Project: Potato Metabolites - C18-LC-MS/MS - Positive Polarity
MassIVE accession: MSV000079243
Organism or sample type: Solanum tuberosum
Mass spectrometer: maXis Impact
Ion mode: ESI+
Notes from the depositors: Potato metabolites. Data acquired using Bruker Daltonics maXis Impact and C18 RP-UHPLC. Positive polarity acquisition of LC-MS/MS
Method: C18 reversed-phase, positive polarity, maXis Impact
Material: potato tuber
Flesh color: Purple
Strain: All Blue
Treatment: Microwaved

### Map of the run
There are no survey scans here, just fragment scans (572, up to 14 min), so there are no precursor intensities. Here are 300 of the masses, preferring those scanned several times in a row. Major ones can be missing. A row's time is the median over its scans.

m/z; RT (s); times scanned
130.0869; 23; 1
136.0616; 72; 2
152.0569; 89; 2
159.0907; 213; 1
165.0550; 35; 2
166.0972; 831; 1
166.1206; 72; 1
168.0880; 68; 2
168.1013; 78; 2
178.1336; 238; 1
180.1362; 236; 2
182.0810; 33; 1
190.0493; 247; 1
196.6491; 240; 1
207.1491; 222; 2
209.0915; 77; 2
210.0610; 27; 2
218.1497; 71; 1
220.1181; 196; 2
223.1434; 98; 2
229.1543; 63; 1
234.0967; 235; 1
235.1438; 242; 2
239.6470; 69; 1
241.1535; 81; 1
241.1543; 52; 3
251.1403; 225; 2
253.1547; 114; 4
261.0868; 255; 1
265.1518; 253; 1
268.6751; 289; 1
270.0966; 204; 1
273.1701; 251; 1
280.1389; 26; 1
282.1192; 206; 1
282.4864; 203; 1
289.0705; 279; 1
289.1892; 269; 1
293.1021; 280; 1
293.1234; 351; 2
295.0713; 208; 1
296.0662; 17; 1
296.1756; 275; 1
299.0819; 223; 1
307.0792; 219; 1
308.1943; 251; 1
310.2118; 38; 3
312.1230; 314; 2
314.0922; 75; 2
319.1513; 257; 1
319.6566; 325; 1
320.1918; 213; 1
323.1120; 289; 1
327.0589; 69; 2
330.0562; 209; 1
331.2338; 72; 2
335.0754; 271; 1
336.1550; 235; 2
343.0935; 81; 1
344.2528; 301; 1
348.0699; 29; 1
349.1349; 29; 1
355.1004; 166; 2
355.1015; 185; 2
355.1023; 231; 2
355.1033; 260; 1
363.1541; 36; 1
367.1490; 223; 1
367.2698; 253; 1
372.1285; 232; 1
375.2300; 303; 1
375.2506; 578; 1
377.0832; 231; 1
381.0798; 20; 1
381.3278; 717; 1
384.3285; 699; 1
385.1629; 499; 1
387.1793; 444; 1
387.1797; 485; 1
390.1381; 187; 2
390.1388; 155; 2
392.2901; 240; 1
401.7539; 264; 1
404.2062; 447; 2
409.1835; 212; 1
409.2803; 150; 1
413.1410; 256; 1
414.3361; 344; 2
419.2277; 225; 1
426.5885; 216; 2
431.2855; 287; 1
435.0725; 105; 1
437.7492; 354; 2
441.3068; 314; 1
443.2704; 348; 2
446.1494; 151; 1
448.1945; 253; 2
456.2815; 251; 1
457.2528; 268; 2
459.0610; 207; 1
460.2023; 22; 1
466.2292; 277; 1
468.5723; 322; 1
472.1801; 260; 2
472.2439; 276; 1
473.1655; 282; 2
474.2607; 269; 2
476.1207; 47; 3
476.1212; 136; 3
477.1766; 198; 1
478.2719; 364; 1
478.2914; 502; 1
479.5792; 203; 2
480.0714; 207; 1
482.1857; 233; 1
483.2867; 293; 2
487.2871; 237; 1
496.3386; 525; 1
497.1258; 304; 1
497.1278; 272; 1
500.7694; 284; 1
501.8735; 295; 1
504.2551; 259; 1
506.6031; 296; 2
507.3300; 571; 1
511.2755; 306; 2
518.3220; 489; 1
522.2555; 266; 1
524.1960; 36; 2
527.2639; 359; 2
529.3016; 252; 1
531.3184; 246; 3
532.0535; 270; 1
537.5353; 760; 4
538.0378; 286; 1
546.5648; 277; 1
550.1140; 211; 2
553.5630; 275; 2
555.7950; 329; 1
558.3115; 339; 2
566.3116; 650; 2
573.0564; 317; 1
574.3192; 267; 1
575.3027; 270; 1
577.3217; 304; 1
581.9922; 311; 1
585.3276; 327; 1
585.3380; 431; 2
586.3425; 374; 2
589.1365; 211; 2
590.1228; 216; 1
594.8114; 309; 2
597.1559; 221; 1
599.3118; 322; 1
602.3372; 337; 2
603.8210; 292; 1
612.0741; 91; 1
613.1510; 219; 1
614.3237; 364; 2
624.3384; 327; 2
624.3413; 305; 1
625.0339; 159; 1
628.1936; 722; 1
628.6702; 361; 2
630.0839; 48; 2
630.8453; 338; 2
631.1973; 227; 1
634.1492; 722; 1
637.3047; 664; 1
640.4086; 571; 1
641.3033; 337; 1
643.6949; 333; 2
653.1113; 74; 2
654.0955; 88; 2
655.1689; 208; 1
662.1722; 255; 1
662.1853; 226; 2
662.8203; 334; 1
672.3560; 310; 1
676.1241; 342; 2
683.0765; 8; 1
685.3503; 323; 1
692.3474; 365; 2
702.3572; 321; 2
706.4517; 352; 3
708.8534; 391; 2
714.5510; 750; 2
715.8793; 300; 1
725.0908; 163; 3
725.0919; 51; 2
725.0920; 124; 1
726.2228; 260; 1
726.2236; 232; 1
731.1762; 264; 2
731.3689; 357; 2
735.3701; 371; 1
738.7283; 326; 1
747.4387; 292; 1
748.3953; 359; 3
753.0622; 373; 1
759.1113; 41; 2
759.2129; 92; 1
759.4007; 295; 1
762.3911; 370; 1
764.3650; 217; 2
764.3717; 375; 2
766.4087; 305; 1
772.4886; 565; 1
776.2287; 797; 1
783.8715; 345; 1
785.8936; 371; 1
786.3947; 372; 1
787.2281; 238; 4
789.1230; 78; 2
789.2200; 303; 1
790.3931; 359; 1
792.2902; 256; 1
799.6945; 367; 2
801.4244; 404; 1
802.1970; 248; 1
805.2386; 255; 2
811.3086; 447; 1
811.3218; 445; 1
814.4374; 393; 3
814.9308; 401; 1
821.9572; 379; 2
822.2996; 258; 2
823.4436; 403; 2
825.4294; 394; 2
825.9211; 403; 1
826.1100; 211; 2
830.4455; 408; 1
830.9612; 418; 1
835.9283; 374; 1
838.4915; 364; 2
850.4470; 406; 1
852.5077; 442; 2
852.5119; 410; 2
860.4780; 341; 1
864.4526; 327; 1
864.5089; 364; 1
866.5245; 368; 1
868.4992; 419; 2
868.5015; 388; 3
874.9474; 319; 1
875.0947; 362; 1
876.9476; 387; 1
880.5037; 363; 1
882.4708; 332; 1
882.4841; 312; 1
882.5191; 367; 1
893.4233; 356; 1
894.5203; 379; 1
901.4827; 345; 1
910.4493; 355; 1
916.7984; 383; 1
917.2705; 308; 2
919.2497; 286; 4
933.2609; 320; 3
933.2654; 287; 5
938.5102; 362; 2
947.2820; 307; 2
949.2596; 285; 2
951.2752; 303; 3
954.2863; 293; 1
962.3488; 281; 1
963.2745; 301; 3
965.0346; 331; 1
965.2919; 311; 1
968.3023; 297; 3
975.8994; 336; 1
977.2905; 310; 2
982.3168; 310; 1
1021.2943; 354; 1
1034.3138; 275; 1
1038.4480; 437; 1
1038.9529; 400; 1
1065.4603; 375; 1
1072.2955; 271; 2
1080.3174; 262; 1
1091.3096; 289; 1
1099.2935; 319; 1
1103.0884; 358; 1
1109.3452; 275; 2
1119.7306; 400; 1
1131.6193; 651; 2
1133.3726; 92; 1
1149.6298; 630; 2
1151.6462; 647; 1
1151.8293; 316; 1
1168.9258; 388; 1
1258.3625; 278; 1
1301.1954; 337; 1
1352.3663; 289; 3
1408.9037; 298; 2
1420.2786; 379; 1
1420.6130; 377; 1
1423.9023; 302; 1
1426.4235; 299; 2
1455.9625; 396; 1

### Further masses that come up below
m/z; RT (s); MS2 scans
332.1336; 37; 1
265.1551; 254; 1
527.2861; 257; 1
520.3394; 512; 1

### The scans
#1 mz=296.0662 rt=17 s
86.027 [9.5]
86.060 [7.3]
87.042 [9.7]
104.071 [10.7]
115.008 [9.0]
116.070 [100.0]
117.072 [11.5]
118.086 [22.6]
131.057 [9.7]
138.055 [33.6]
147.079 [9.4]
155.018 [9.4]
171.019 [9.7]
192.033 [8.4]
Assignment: [M+K]+ of C8H20NO6P; best candidate, uncertain: Glycero-3-phosphocholine, C[N+](C)(C)CCOP(=O)([O-])OCC(O)CO. This scan alone may not settle the call. (p = 0.69).
Ranked candidates for C8H20NO6P [M+K]+:
Glycero-3-phosphocholine, C[N+](C)(C)CCOP(=O)([O-])OCC(O)CO, p=0.69
not listed, p=0.31
Annotated peaks:
171.019 C7H8O3P+
138.055 C7H8NO2+
118.086 C5H12NO2+
116.070 C5H10NO2+
104.071 C4H10NO2+
86.060 C4H8NO+

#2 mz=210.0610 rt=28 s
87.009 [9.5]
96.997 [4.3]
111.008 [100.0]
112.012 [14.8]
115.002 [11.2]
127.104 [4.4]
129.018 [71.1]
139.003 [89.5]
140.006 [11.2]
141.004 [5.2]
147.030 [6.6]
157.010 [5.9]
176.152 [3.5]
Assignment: [M+NH4]+ of C6H8O7, probably Citric acid, O=C(O)CC(O)(CC(=O)O)C(=O)O. (p = 0.78). Likely class: Carboxylic acids and derivatives.
Ranked candidates for C6H8O7 [M+NH4]+:
Citric acid, O=C(O)CC(O)(CC(=O)O)C(=O)O, p=0.78
not listed, p=0.22
Annotated peaks:
147.030 C5H7O5+
129.018 C5H5O4+
115.002 C4H3O4+
111.008 C5H3O3+
87.009 C3H3O3+

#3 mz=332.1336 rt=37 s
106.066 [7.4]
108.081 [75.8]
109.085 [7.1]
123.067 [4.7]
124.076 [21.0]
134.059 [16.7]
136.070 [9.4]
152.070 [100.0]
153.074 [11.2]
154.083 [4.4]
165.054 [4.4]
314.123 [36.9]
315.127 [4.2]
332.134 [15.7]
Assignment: [M+H]+ of C14H21NO8; a weak lead is Pyridoxine + O-Hex, Cc1ncc(COC2OC(CO)C(O)C(O)C2O)c(CO)c1O or something close to it. (p = 0.66). Likely class: Pyridines and derivatives.
Ranked candidates for C14H21NO8 [M+H]+:
Pyridoxine + O-Hex, Cc1ncc(COC2OC(CO)C(O)C(O)C2O)c(CO)c1O, p=0.24
Cc1ncc(COCC2OC(O)C(O)C(O)C2O)c(CO)c1O, p=0.06
Cc1ncc(COC2(CO)OC(CO)C(O)C2O)c(CO)c1O, p=0.04
not listed, p=0.66
Annotated peaks:
332.134 precursor
314.123 C14H20NO7+
165.054 C9H9O3+
152.070 C8H10NO2+
134.059 C8H8NO+
124.076 C7H10NO+
123.067 C4H11O4+
108.081 C7H10N+
106.066 C7H8N+

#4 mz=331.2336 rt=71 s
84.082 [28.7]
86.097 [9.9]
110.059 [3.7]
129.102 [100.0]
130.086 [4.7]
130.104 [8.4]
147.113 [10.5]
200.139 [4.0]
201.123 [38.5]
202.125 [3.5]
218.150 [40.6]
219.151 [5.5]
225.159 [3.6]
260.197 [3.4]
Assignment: [M+H]+ of C15H30N4O4; a weak lead is Lys-Leu-Ala, CC(C)CC(NC(=O)C(N)CCCCN)C(=O)NC(C)C(=O)O or something close to it. (p = 0.51).
Annotated peaks:
218.150 C9H20N3O3+
201.123 C9H17N2O3+
200.139 C9H18N3O2+
147.113 C6H15N2O2+
130.086 C6H12NO2+
129.102 C6H13N2O+
86.097 C5H12N+
84.082 C5H10N+

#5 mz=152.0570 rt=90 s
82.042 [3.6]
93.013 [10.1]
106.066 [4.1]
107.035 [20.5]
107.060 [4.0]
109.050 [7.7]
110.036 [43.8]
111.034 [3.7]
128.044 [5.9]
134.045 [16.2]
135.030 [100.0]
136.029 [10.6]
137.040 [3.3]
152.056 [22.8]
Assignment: Putatively guanine (C5H5N5O, [M+H]+): [nH]1c(N)nc(=O)c2[nH]cnc12 The isomer Isoguanine (Nc1nc(=O)[nH]c2nc[nH]c12) fits about as well. (Organoheterocyclic compounds / Imidazopyrimidines).
Annotated peaks:
152.056 precursor
135.030 C5H3N4O+
134.045 C5H4N5+
110.036 C4H4N3O+
109.050 C4H5N4+
107.035 C4H3N4+

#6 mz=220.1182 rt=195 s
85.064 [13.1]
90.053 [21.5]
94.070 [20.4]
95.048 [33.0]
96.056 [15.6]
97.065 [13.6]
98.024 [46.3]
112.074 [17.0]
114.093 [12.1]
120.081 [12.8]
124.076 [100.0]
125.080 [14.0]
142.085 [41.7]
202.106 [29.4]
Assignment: [M+H]+ of C9H17NO5, probably pantothenic acid, CC(C)(CO)C(O)C(=O)NCCC(=O)O. (p = 0.80).
Ranked candidates for C9H17NO5 [M+H]+:
pantothenic acid, CC(C)(CO)C(O)C(=O)NCCC(=O)O, p=0.80
3-[(2,4-dihydroxy-4-methylpentanoyl)amino]propanoic acid, CC(C)(O)CC(O)C(=O)NCCC(=O)O, p=0.05
not listed, p=0.15
Annotated peaks:
202.106 C9H16NO4+
142.085 C7H12NO2+
124.076 C7H10NO+
120.081 C8H10N+
114.093 C6H12NO+
112.074 C6H10NO+
98.024 C4H4NO2+
97.065 C6H9O+
95.048 C6H7O+
85.064 C5H9O+

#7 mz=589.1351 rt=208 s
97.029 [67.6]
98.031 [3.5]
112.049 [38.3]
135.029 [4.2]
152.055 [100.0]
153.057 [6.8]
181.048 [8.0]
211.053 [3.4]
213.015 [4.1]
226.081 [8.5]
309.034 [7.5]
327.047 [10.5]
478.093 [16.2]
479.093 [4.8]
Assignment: [M+H]+ of C19H25N8O12P; a weak lead is Nc1ccn(C2OC(COP(=O)(O)OC3C(CO)OC(n4cnc5c(=O)[nH]c(N)nc54)C3O)C(O)C2O)c(=O)n1 or something close to it. (p = 0.52).
Ranked candidates for C19H25N8O12P [M+H]+:
Nc1ccn(C2OC(COP(=O)(O)OC3C(CO)OC(n4cnc5c(=O)[nH]c(N)nc54)C3O)C(O)C2O)c(=O)n1, p=0.14
N=c1ccn(C2OC(CO)C(O)C2OP(=O)(O)OCC2OC(n3cnc4c(O)nc(=N)[nH]c43)C(O)C2O)c(O)n1, p=0.12
Nc1ccn(C2OC(CO)C(OP(=O)(O)OCC3OC(n4cnc5c(=O)[nH]c(N)nc54)C(O)C3O)C2O)c(=O)n1, p=0.06
not listed, p=0.68
Annotated peaks:
112.049 C4H6N3O+
97.029 C5H5O2+

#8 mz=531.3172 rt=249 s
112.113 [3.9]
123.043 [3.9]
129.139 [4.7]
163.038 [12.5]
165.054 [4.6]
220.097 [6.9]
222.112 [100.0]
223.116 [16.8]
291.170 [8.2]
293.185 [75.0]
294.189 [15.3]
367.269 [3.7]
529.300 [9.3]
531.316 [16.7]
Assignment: [M+H]+ of C28H42N4O6, probably Kukoamine A, O=C(CCc1ccc(O)c(O)c1)NCCCNCCCCNCCCNC(=O)CCc1ccc(O)c(O)c1. (p = 0.80). Likely class: Phenols.
Ranked candidates for C28H42N4O6 [M+H]+:
Kukoamine A, O=C(CCc1ccc(O)c(O)c1)NCCCNCCCCNCCCNC(=O)CCc1ccc(O)c(O)c1, p=0.80
Kukoamine B, NCCCN(CCCCNCCCNC(=O)CCc1ccc(O)c(O)c1)C(=O)CCc1ccc(O)c(O)c1, p=0.14
not listed, p=0.06
Annotated peaks:
531.316 precursor
293.185 C16H25N2O3+ (piece *CCCCNCCCNC(=O)CCc1ccc(O)c(O)c1)
291.170 C16H23N2O3+
222.112 C12H16NO3+ (piece *CCCNC(=O)CCc1ccc(O)c(O)c1)
220.097 C12H14NO3+
165.054 C9H9O3+ (piece *C(=O)CCc1ccc(O)c(O)c1)
163.038 C9H7O3+
129.139 C7H17N2+

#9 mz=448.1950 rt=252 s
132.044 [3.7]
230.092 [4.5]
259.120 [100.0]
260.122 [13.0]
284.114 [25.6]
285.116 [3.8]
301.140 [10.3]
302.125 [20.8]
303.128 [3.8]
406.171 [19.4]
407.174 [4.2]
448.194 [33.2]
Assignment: [M+H]+ of C19H25N7O6; best candidate, uncertain: NC1=NC2NCC(CNc3ccc(C(=O)NC(CCC(=O)O)C(=O)O)cc3)NC2C(=O)N1. (p = 0.59).
Ranked candidates for C19H25N7O6 [M+H]+:
NC1=NC2NCC(CNc3ccc(C(=O)NC(CCC(=O)O)C(=O)O)cc3)NC2C(=O)N1, p=0.59
not listed, p=0.41
Annotated peaks:
448.194 precursor
406.171 C18H24N5O6+
302.125 C14H16N5O3+
230.092 C12H12N3O2+

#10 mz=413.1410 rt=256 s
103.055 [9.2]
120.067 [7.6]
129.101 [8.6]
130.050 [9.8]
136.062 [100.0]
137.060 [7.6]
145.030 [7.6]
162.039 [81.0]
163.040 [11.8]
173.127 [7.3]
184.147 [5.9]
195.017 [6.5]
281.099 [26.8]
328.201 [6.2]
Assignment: [M+H]+ of C15H20N6O8, probably N6-Threonylcarbamoyladenosine, CC(O)C(NC(=O)Nc1ncnc2c1ncn2C1OC(CO)C(O)C1O)C(=O)O. (p = 0.79). Likely class: Purine nucleosides.
Ranked candidates for C15H20N6O8 [M+H]+:
N6-Threonylcarbamoyladenosine, CC(O)C(NC(=O)Nc1ncnc2c1ncn2C1OC(CO)C(O)C1O)C(=O)O, p=0.79
not listed, p=0.21
Annotated peaks:
281.099 C10H13N6O4+ (piece *n1cnc2c(NC(=O)NC(C(=O)O)C(C)O)ncnc21)
137.060 C8H9O2+
130.050 C5H8NO3+
129.101 C6H13N2O+
103.055 C8H7+

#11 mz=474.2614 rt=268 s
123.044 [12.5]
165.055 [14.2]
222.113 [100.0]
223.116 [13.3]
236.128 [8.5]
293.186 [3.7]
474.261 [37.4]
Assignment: [M+H]+ of C25H35N3O6, probably Di-dihydrocaffeoyl spermidine, O=C(CCc1ccc(O)c(O)c1)NCCCCNCCCNC(=O)CCc1ccc(O)c(O)c1. (p = 0.81).
Ranked candidates for C25H35N3O6 [M+H]+:
Di-dihydrocaffeoyl spermidine, O=C(CCc1ccc(O)c(O)c1)NCCCCNCCCNC(=O)CCc1ccc(O)c(O)c1, p=0.81
NCCCCN(CCCNC(=O)CCc1ccc(O)c(O)c1)C(=O)CCc1ccc(O)c(O)c1, p=0.06
NCCCNCCCCN(C(=O)CCc1ccc(O)c(O)c1)C(=O)CCc1ccc(O)c(O)c1, p=0.03
NCCCN(CCCCNC(=O)CCc1ccc(O)c(O)c1)C(=O)CCc1ccc(O)c(O)c1, p=0.03
not listed, p=0.07
Annotated peaks:
474.261 precursor
236.128 C13H18NO3+ (piece *CCCCNC(=O)CCc1ccc(O)c(O)c1)
222.113 C12H16NO3+ (piece *CCCNC(=O)CCc1ccc(O)c(O)c1)
165.055 C9H9O3+ (piece *C(=O)CCc1ccc(O)c(O)c1)
123.044 C7H7O2+ (piece *Cc1ccc(O)c(O)c1)

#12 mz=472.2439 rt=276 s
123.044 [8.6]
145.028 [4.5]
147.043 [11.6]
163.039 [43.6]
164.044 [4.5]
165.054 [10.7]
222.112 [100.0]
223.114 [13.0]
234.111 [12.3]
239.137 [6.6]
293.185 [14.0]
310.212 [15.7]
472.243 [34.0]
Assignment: [M+H]+ of C25H33N3O6; best candidate, uncertain: O=C(C=Cc1ccc(O)c(O)c1)NCCCCNCCCNC(=O)CCc1ccc(O)c(O)c1. (p = 0.61). Likely class: Phenols.
Ranked candidates for C25H33N3O6 [M+H]+:
O=C(C=Cc1ccc(O)c(O)c1)NCCCCNCCCNC(=O)CCc1ccc(O)c(O)c1, p=0.61
not listed, p=0.39
Annotated peaks:
472.243 precursor
310.212 C16H28N3O3+
293.185 C16H25N2O3+
239.137 C12H19N2O3+
234.111 C13H16NO3+
222.112 C12H16NO3+
165.054 C9H9O3+
163.039 C9H7O3+
145.028 C9H5O2+
123.044 C7H7O2+

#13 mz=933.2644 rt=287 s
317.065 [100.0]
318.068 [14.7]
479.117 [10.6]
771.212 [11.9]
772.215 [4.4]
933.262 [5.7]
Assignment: [M]+ of Petunidin-3-coumaroyl rutinoside-5-glucoside (C43H49O23); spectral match. C(O)C1OC(Oc2cc(O)cc3[o+]c(-c4cc(O)c(O)c(OC)c4)c(OC4OC(COC5OC(C)C(OC(=O)C=Cc6ccc(O)cc6)C(O)C5O)C(O)C(O)C4O)cc23)C(O)C(O)C1O Regioisomers cannot be ruled out by MS2.
Annotated peaks:
933.262 precursor
771.212 C37H39O18+
317.065 C16H13O7+

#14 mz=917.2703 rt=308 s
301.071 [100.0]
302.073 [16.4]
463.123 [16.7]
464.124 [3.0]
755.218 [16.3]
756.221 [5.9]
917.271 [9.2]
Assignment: Level 2: C43H49O22 | [M]+ | COc1cc(-c2[o+]c3cccc(OC4OC(CO)C(O)C(O)C4O)c3cc2OC2OC(COC3OC(C)C(OC(=O)C=Cc4ccc(O)cc4)C(O)C3O)C(O)C(O)C2O)cc(O)c1O A positional isomer or stereoisomer could give the same spectrum.
Annotated peaks:
917.271 precursor
755.218 C37H39O17+
463.123 C22H23O11+
301.071 C16H13O6+

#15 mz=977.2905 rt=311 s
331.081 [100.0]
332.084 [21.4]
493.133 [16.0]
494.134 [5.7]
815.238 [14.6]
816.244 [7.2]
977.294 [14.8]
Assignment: [M]+ of C45H53O24; a weak lead is COc1cc(C=CC(=O)OC2C(C)OC(OCC3OC(Oc4cc5c(OC6OC(CO)C(O)C(O)C6O)cc(O)cc5[o+]c4-c4cc(OC)c(O)c(OC)c4)C(O)C(O)C3O)C(O)C2O)ccc1O or something close to it. (p = 0.52). Likely class: Flavonoids.
Annotated peaks:
977.294 precursor
815.238 C39H43O19+
493.133 C23H25O12+
331.081 C17H15O7+

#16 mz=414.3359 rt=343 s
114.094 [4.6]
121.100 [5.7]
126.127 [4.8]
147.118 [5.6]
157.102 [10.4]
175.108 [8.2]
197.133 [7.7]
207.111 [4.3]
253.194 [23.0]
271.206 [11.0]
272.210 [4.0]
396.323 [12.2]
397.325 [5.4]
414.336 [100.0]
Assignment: [M+H]+ of C27H43NO2; a weak lead is Solasodine, CC1CCC2(NC1)OC1CC3C4CC=C5CC(O)CCC5(C)C4CCC3(C)C1C2C or something close to it. (p = 0.56). Likely class: Steroids and steroid derivatives.
Ranked candidates for C27H43NO2 [M+H]+:
Solasodine, CC1CCC2(NC1)OC1CC3C4CC=C5CC(O)CCC5(C)C4CCC3(C)C1C2C, p=0.32
CC1CCC2(NC1)OC1CC3C4C=CC5CC(O)CCC5(C)C4CCC3(C)C1C2C, p=0.16
CC1CCNC2(C1)OC1CC3C4CC=C5CC(O)CCC5(C)C4CCC3(C)C1C2C, p=0.15
CC1CCC2(NC1)OC1CC3C4CC=C5CC(O)CCC5(C)C4CCC3C1(C)C2C, p=0.05
CC1CCC2(NC1)OC1CC3C4CCC5CC(O)=CCC5(C)C4CCC3(C)C1C2C, p=0.03
not listed, p=0.29
Annotated peaks:
414.336 precursor
396.323 C27H42NO+
271.206 C19H27O+
253.194 C19H25+
197.133 C15H17+
157.102 C12H13+
147.118 C11H15+
126.127 C8H16N+
121.100 C9H13+

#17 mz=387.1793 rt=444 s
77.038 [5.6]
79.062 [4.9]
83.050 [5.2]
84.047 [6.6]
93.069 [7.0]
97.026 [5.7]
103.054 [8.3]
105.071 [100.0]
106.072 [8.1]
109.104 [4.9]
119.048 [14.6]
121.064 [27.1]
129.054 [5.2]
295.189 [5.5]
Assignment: [M+H]+ of C22H26O6; best candidate, uncertain: Cc1ccc(C2OC3COC(c4ccc(C)cc4)OC3C(C(O)CO)O2)cc1. (p = 0.50).
Ranked candidates for C22H26O6 [M+H]+:
Cc1ccc(C2OC3COC(c4ccc(C)cc4)OC3C(C(O)CO)O2)cc1, p=0.50
not listed, p=0.50
Annotated peaks:
129.054 C6H9O3+
121.064 C8H9O+
119.048 C8H7O+
105.071 C8H9+
103.054 C8H7+
93.069 C7H9+
83.050 C5H7O+
77.038 C6H5+

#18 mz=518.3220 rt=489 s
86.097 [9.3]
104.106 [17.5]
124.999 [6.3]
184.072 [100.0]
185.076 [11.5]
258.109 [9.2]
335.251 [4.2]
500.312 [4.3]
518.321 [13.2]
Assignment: Lipid: LPC 18:3 (C26H48NO7P, [M+H]+).
Annotated peaks:
518.321 precursor
500.312 C26H47NO6P+
258.109 C8H21NO6P+
184.072 C5H15NO4P+
124.999 C2H6O4P+
104.106 C5H14NO+
86.097 C5H12N+

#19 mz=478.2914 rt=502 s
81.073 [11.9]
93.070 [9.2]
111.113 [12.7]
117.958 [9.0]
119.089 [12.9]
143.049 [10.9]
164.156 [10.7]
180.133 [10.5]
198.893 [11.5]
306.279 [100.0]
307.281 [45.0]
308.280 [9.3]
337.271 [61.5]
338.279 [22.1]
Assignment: Fragments are those of a lysophosphatidylethanolamine. Mass fits LPE 18:2, C23H44NO7P, as [M+H]+. Double-bond position and branching are not determined.
Annotated peaks:
338.279 C17H41NO3P+
337.271 C21H37O3+
306.279 C20H36NO+
143.049 C10H7O+
93.070 C7H9+

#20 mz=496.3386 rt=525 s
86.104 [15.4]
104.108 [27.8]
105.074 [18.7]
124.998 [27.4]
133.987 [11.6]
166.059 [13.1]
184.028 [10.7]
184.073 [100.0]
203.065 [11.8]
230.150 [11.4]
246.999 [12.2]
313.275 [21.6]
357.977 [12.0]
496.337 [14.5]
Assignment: lysophosphatidylcholine; LPC 16:0; C24H50NO7P; [M+H]+. The spectrum gives chain length, not branching or attachment site.
Annotated peaks:
496.337 precursor
313.275 C19H37O3+
184.073 C5H15NO4P+
104.108 C5H14NO+

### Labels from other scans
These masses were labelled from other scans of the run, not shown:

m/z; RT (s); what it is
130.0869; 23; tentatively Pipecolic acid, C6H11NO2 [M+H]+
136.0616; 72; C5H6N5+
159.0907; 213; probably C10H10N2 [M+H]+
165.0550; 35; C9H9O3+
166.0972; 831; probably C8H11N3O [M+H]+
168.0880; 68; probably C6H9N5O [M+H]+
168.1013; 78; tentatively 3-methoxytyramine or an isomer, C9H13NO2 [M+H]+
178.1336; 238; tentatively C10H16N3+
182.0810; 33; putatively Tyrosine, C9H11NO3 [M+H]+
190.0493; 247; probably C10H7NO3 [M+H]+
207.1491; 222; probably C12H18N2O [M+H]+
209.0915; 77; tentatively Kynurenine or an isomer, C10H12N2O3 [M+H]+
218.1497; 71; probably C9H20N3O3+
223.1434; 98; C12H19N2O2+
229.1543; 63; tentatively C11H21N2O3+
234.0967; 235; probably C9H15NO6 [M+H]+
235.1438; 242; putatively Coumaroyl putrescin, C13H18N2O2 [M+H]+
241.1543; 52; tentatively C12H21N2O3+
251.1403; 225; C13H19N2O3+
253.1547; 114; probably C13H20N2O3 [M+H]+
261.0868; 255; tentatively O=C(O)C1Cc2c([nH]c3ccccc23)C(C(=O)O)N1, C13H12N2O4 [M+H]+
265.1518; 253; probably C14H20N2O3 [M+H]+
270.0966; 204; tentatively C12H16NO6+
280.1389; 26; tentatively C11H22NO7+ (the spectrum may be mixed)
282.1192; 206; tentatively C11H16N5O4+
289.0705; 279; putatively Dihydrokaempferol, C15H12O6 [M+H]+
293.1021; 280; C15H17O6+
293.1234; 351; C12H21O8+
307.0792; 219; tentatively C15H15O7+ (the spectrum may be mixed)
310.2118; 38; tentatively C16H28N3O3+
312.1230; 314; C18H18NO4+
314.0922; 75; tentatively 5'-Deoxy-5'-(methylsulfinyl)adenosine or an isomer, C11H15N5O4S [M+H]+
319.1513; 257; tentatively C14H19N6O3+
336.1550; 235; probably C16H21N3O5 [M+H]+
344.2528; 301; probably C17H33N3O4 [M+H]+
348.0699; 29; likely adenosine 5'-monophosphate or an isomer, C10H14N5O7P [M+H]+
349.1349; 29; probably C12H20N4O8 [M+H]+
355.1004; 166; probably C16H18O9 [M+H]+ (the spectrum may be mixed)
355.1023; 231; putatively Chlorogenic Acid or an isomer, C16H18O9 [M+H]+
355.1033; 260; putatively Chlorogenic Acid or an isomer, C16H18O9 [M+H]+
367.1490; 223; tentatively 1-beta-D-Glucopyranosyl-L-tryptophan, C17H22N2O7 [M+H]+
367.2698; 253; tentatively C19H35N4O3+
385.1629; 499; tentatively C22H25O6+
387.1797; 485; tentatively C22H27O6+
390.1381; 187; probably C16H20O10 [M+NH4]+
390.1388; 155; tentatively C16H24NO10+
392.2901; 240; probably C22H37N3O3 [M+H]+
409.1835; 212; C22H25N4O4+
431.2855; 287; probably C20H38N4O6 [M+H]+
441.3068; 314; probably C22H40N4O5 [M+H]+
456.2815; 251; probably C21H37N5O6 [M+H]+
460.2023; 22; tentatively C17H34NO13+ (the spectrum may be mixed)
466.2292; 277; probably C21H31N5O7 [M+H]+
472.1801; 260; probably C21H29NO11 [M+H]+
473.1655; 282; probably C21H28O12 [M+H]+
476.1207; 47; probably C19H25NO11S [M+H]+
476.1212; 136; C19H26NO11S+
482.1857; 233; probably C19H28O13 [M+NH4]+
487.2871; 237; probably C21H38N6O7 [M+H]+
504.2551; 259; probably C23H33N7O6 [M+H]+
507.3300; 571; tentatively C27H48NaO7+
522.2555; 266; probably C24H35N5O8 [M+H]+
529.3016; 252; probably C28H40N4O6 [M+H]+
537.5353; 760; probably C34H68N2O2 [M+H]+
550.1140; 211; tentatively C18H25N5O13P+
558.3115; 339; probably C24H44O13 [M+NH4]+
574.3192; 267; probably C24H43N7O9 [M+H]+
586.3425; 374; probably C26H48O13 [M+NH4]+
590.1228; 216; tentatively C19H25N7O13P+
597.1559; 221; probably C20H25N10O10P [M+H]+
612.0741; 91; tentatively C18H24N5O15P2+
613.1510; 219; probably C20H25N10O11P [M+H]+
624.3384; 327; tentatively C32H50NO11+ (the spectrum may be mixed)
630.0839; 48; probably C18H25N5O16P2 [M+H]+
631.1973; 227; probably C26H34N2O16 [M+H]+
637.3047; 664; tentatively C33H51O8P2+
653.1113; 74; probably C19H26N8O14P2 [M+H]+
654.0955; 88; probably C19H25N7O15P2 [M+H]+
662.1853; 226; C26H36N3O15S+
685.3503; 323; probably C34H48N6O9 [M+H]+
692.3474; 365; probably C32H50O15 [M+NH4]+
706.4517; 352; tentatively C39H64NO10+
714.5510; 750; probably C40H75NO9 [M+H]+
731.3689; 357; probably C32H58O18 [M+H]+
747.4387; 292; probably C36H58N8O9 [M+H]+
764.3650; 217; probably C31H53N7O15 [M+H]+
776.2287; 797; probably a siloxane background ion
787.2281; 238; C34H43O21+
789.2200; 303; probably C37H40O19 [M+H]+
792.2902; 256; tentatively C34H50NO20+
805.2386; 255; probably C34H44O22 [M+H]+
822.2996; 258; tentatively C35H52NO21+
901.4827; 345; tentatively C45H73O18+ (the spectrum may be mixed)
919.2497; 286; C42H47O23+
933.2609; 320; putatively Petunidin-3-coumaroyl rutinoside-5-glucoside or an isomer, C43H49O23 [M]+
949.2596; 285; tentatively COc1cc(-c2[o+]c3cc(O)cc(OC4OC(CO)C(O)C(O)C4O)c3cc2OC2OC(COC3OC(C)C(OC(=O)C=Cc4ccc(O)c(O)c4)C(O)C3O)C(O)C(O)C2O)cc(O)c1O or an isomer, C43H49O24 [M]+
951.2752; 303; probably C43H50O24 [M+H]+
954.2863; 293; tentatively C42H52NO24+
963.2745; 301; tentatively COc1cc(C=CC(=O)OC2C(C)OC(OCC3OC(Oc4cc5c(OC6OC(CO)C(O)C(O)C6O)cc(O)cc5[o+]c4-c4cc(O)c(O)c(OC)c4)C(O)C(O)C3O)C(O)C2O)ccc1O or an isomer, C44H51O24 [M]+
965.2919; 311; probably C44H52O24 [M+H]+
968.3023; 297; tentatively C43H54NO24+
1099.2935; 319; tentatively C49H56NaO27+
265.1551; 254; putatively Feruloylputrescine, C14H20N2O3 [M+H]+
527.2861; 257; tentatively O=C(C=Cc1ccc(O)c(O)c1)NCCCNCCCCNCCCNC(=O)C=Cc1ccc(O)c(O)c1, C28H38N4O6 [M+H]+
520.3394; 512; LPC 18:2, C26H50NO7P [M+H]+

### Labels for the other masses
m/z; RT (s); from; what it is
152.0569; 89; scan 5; putatively guanine or an isomer, C5H5N5O [M+H]+
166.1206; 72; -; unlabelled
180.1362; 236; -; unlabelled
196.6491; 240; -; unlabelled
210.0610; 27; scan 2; likely Citric acid, C6H8O7 [M+NH4]+
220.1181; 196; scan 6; likely pantothenic acid, C9H17NO5 [M+H]+
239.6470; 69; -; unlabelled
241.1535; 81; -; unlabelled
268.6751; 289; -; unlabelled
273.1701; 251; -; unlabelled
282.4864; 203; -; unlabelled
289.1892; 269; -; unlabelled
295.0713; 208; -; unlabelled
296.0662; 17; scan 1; tentatively Glycero-3-phosphocholine, C8H20NO6P [M+K]+
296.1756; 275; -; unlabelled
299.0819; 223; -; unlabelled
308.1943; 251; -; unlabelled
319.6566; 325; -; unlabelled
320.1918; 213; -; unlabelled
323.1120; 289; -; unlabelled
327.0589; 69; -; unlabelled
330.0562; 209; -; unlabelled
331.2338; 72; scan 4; tentatively Lys-Leu-Ala or an isomer, C15H30N4O4 [M+H]+
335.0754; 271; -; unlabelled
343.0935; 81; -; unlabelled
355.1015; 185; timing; probably [M+H-H2O]+ of the molecule that gives 390.1381 (C16H20O10)
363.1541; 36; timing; probably [2M+H]+ of the molecule that gives 182.0810 (putatively Tyrosine)
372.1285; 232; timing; probably [M+NH4]+ of the molecule that gives 355.1023 (putatively Chlorogenic Acid or an isomer)
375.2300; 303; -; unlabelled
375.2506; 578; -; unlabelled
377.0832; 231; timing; probably [M+Na]+ of the molecule that gives 355.1023 (putatively Chlorogenic Acid or an isomer)
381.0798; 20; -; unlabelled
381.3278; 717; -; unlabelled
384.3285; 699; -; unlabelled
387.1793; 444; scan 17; tentatively Cc1ccc(C2OC3COC(c4ccc(C)cc4)OC3C(C(O)CO)O2)cc1, C22H26O6 [M+H]+
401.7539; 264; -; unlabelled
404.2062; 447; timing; probably [M+NH4]+ of the molecule that gives 387.1793 (C22H26O6)
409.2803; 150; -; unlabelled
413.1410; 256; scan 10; likely N6-Threonylcarbamoyladenosine, C15H20N6O8 [M+H]+
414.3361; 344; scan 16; tentatively Solasodine or an isomer, C27H43NO2 [M+H]+
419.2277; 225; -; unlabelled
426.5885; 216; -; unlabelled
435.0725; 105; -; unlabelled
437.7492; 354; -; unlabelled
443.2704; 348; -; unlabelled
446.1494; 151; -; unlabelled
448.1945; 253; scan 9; tentatively NC1=NC2NCC(CNc3ccc(C(=O)NC(CCC(=O)O)C(=O)O)cc3)NC2C(=O)N1, C19H25N7O6 [M+H]+
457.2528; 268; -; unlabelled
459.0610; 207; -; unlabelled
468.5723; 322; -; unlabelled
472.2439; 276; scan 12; tentatively O=C(C=Cc1ccc(O)c(O)c1)NCCCCNCCCNC(=O)CCc1ccc(O)c(O)c1, C25H33N3O6 [M+H]+
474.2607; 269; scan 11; likely Di-dihydrocaffeoyl spermidine, C25H35N3O6 [M+H]+
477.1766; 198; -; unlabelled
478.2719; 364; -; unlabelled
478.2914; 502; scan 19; LPE 18:2, C23H44NO7P [M+H]+
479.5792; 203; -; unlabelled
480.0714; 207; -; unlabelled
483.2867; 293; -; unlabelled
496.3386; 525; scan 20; LPC 16:0, C24H50NO7P [M+H]+
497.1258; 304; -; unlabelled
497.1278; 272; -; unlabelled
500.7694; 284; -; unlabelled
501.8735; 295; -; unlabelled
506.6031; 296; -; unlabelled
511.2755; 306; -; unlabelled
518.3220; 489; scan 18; LPC 18:3, C26H48NO7P [M+H]+
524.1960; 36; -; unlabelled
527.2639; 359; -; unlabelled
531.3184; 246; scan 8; likely Kukoamine A, C28H42N4O6 [M+H]+
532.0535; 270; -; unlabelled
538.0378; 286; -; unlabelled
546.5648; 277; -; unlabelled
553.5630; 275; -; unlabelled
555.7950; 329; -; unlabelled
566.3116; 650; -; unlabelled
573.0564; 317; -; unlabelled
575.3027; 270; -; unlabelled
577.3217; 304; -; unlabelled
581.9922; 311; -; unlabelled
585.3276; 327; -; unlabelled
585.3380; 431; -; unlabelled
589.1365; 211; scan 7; tentatively Nc1ccn(C2OC(COP(=O)(O)OC3C(CO)OC(n4cnc5c(=O)[nH]c(N)nc54)C3O)C(O)C2O)c(=O)n1 or an isomer, C19H25N8O12P [M+H]+
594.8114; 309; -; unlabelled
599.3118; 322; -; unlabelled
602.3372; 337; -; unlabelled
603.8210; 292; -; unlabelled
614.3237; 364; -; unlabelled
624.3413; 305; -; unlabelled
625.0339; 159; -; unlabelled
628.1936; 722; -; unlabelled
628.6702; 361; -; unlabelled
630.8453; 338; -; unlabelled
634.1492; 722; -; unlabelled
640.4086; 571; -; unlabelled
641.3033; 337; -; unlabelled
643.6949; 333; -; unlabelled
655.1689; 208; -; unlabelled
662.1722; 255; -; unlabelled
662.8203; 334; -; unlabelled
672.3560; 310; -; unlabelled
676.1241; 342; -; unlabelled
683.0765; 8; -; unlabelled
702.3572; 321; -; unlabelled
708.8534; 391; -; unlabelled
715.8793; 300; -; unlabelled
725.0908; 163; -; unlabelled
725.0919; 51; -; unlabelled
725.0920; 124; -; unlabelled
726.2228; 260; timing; probably [2M+NH4]+ of the molecule that gives 355.1033 (putatively Chlorogenic Acid or an isomer)
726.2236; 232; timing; probably [2M+NH4]+ of the molecule that gives 355.1023 (putatively Chlorogenic Acid or an isomer)
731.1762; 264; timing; probably [2M+Na]+ of the molecule that gives 355.1033 (putatively Chlorogenic Acid or an isomer)
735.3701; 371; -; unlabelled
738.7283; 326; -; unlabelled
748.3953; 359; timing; probably [M+NH4]+ of the molecule that gives 731.3689 (C32H58O18)
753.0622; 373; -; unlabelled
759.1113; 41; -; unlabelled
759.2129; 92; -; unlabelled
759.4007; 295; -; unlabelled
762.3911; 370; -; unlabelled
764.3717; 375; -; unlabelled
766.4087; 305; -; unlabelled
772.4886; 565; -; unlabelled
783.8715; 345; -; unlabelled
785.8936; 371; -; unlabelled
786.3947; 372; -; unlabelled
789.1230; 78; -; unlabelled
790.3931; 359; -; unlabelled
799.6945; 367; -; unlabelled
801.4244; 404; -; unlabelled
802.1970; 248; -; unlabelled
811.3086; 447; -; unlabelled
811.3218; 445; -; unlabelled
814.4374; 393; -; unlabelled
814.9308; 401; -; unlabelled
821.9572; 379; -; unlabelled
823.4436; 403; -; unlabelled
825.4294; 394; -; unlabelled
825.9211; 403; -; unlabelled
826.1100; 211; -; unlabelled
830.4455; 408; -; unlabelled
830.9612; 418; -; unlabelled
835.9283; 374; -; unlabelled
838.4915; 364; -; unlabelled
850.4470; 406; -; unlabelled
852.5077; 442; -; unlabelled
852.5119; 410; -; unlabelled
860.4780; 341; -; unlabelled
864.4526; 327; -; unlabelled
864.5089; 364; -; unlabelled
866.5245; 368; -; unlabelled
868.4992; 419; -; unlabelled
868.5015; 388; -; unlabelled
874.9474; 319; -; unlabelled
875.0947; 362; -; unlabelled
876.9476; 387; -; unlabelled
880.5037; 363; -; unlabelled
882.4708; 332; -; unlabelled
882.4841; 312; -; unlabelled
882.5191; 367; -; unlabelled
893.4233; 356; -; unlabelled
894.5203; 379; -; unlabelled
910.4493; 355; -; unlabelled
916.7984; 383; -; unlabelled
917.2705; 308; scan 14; putatively COc1cc(-c2[o+]c3cccc(OC4OC(CO)C(O)C(O)C4O)c3cc2OC2OC(COC3OC(C)C(OC(=O)C=Cc4ccc(O)cc4)C(O)C3O)C(O)C(O)C2O)cc(O)c1O or an isomer, C43H49O22 [M]+
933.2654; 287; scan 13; putatively Petunidin-3-coumaroyl rutinoside-5-glucoside or an isomer, C43H49O23 [M]+
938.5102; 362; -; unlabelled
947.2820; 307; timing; probably [M+H-H2O]+ of the molecule that gives 965.2919 (C44H52O24)
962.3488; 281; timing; probably [2M+NH4]+ of the molecule that gives 473.1655 (C21H28O12)
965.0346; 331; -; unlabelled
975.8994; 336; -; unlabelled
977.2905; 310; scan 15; tentatively COc1cc(C=CC(=O)OC2C(C)OC(OCC3OC(Oc4cc5c(OC6OC(CO)C(O)C(O)C6O)cc(O)cc5[o+]c4-c4cc(OC)c(O)c(OC)c4)C(O)C(O)C3O)C(O)C2O)ccc1O or an isomer, C45H53O24 [M]+
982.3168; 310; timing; probably [M+NH4]+ of the molecule that gives 965.2919 (C44H52O24)
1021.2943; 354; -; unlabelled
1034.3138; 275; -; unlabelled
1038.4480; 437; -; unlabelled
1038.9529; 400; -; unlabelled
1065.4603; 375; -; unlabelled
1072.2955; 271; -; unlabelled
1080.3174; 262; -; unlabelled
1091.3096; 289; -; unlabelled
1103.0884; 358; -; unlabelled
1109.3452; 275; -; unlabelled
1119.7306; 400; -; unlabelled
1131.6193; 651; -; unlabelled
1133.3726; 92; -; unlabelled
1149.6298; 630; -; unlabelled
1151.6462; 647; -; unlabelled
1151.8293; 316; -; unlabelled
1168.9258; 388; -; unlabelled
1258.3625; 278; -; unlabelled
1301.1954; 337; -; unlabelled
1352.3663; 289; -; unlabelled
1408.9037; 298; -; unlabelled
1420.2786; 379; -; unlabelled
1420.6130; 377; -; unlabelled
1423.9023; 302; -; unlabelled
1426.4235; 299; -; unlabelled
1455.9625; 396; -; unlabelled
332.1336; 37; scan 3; tentatively Pyridoxine + O-Hex or an isomer, C14H21NO8 [M+H]+

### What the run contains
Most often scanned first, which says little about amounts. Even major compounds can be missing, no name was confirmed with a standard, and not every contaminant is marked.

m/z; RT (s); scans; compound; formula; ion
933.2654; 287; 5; putatively Petunidin-3-coumaroyl rutinoside-5-glucoside or an isomer; C43H49O23; [M]+
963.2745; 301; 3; tentatively COc1cc(C=CC(=O)OC2C(C)OC(OCC3OC(Oc4cc5c(OC6OC(CO)C(O)C(O)C6O)cc(O)cc5[o+]c4-c4cc(O)c(O)c(OC)c4)C(O)C(O)C3O)C(O)C2O)ccc1O or an isomer; C44H51O24; [M]+
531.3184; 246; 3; likely Kukoamine A; C28H42N4O6; [M+H]+
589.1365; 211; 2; tentatively Nc1ccn(C2OC(COP(=O)(O)OC3C(CO)OC(n4cnc5c(=O)[nH]c(N)nc54)C3O)C(O)C2O)c(=O)n1 or an isomer; C19H25N8O12P; [M+H]+
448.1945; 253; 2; tentatively NC1=NC2NCC(CNc3ccc(C(=O)NC(CCC(=O)O)C(=O)O)cc3)NC2C(=O)N1; C19H25N7O6; [M+H]+
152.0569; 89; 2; putatively guanine or an isomer; C5H5N5O; [M+H]+
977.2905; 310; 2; tentatively COc1cc(C=CC(=O)OC2C(C)OC(OCC3OC(Oc4cc5c(OC6OC(CO)C(O)C(O)C6O)cc(O)cc5[o+]c4-c4cc(OC)c(O)c(OC)c4)C(O)C(O)C3O)C(O)C2O)ccc1O or an isomer; C45H53O24; [M]+
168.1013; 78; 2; tentatively 3-methoxytyramine or an isomer; C9H13NO2; [M+H]+
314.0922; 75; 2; tentatively 5'-Deoxy-5'-(methylsulfinyl)adenosine or an isomer; C11H15N5O4S; [M+H]+
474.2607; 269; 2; likely Di-dihydrocaffeoyl spermidine; C25H35N3O6; [M+H]+
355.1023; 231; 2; putatively Chlorogenic Acid or an isomer; C16H18O9; [M+H]+
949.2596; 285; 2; tentatively COc1cc(-c2[o+]c3cc(O)cc(OC4OC(CO)C(O)C(O)C4O)c3cc2OC2OC(COC3OC(C)C(OC(=O)C=Cc4ccc(O)c(O)c4)C(O)C3O)C(O)C(O)C2O)cc(O)c1O or an isomer; C43H49O24; [M]+
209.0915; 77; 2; tentatively Kynurenine or an isomer; C10H12N2O3; [M+H]+
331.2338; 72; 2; tentatively Lys-Leu-Ala or an isomer; C15H30N4O4; [M+H]+
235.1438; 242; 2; putatively Coumaroyl putrescin; C13H18N2O2; [M+H]+
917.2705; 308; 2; putatively COc1cc(-c2[o+]c3cccc(OC4OC(CO)C(O)C(O)C4O)c3cc2OC2OC(COC3OC(C)C(OC(=O)C=Cc4ccc(O)cc4)C(O)C3O)C(O)C(O)C2O)cc(O)c1O or an isomer; C43H49O22; [M]+
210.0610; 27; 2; likely Citric acid; C6H8O7; [M+NH4]+
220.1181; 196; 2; likely pantothenic acid; C9H17NO5; [M+H]+
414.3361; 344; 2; tentatively Solasodine or an isomer; C27H43NO2; [M+H]+
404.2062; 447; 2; tentatively Cc1ccc(C2OC3COC(c4ccc(C)cc4)OC3C(C(O)CO)O2)cc1; C22H26O6; probably [M+NH4]+
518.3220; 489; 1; LPC 18:3; C26H48NO7P; [M+H]+
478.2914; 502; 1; LPE 18:2; C23H44NO7P; [M+H]+
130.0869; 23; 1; tentatively Pipecolic acid; C6H11NO2; [M+H]+
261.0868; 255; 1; tentatively O=C(O)C1Cc2c([nH]c3ccccc23)C(C(=O)O)N1; C13H12N2O4; [M+H]+
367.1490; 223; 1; tentatively 1-beta-D-Glucopyranosyl-L-tryptophan; C17H22N2O7; [M+H]+
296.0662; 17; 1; tentatively Glycero-3-phosphocholine; C8H20NO6P; [M+K]+
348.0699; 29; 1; likely adenosine 5'-monophosphate or an isomer; C10H14N5O7P; [M+H]+
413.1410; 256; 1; likely N6-Threonylcarbamoyladenosine; C15H20N6O8; [M+H]+
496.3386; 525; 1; LPC 16:0; C24H50NO7P; [M+H]+
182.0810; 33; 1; putatively Tyrosine; C9H11NO3; [M+H]+
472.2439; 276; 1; tentatively O=C(C=Cc1ccc(O)c(O)c1)NCCCCNCCCNC(=O)CCc1ccc(O)c(O)c1; C25H33N3O6; [M+H]+
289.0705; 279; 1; putatively Dihydrokaempferol; C15H12O6; [M+H]+
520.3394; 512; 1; LPC 18:2; C26H50NO7P; [M+H]+
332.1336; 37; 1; tentatively Pyridoxine + O-Hex or an isomer; C14H21NO8; [M+H]+
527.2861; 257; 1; tentatively O=C(C=Cc1ccc(O)c(O)c1)NCCCNCCCCNCCCNC(=O)C=Cc1ccc(O)c(O)c1; C28H38N4O6; [M+H]+
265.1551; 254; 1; putatively Feruloylputrescine; C14H20N2O3; [M+H]+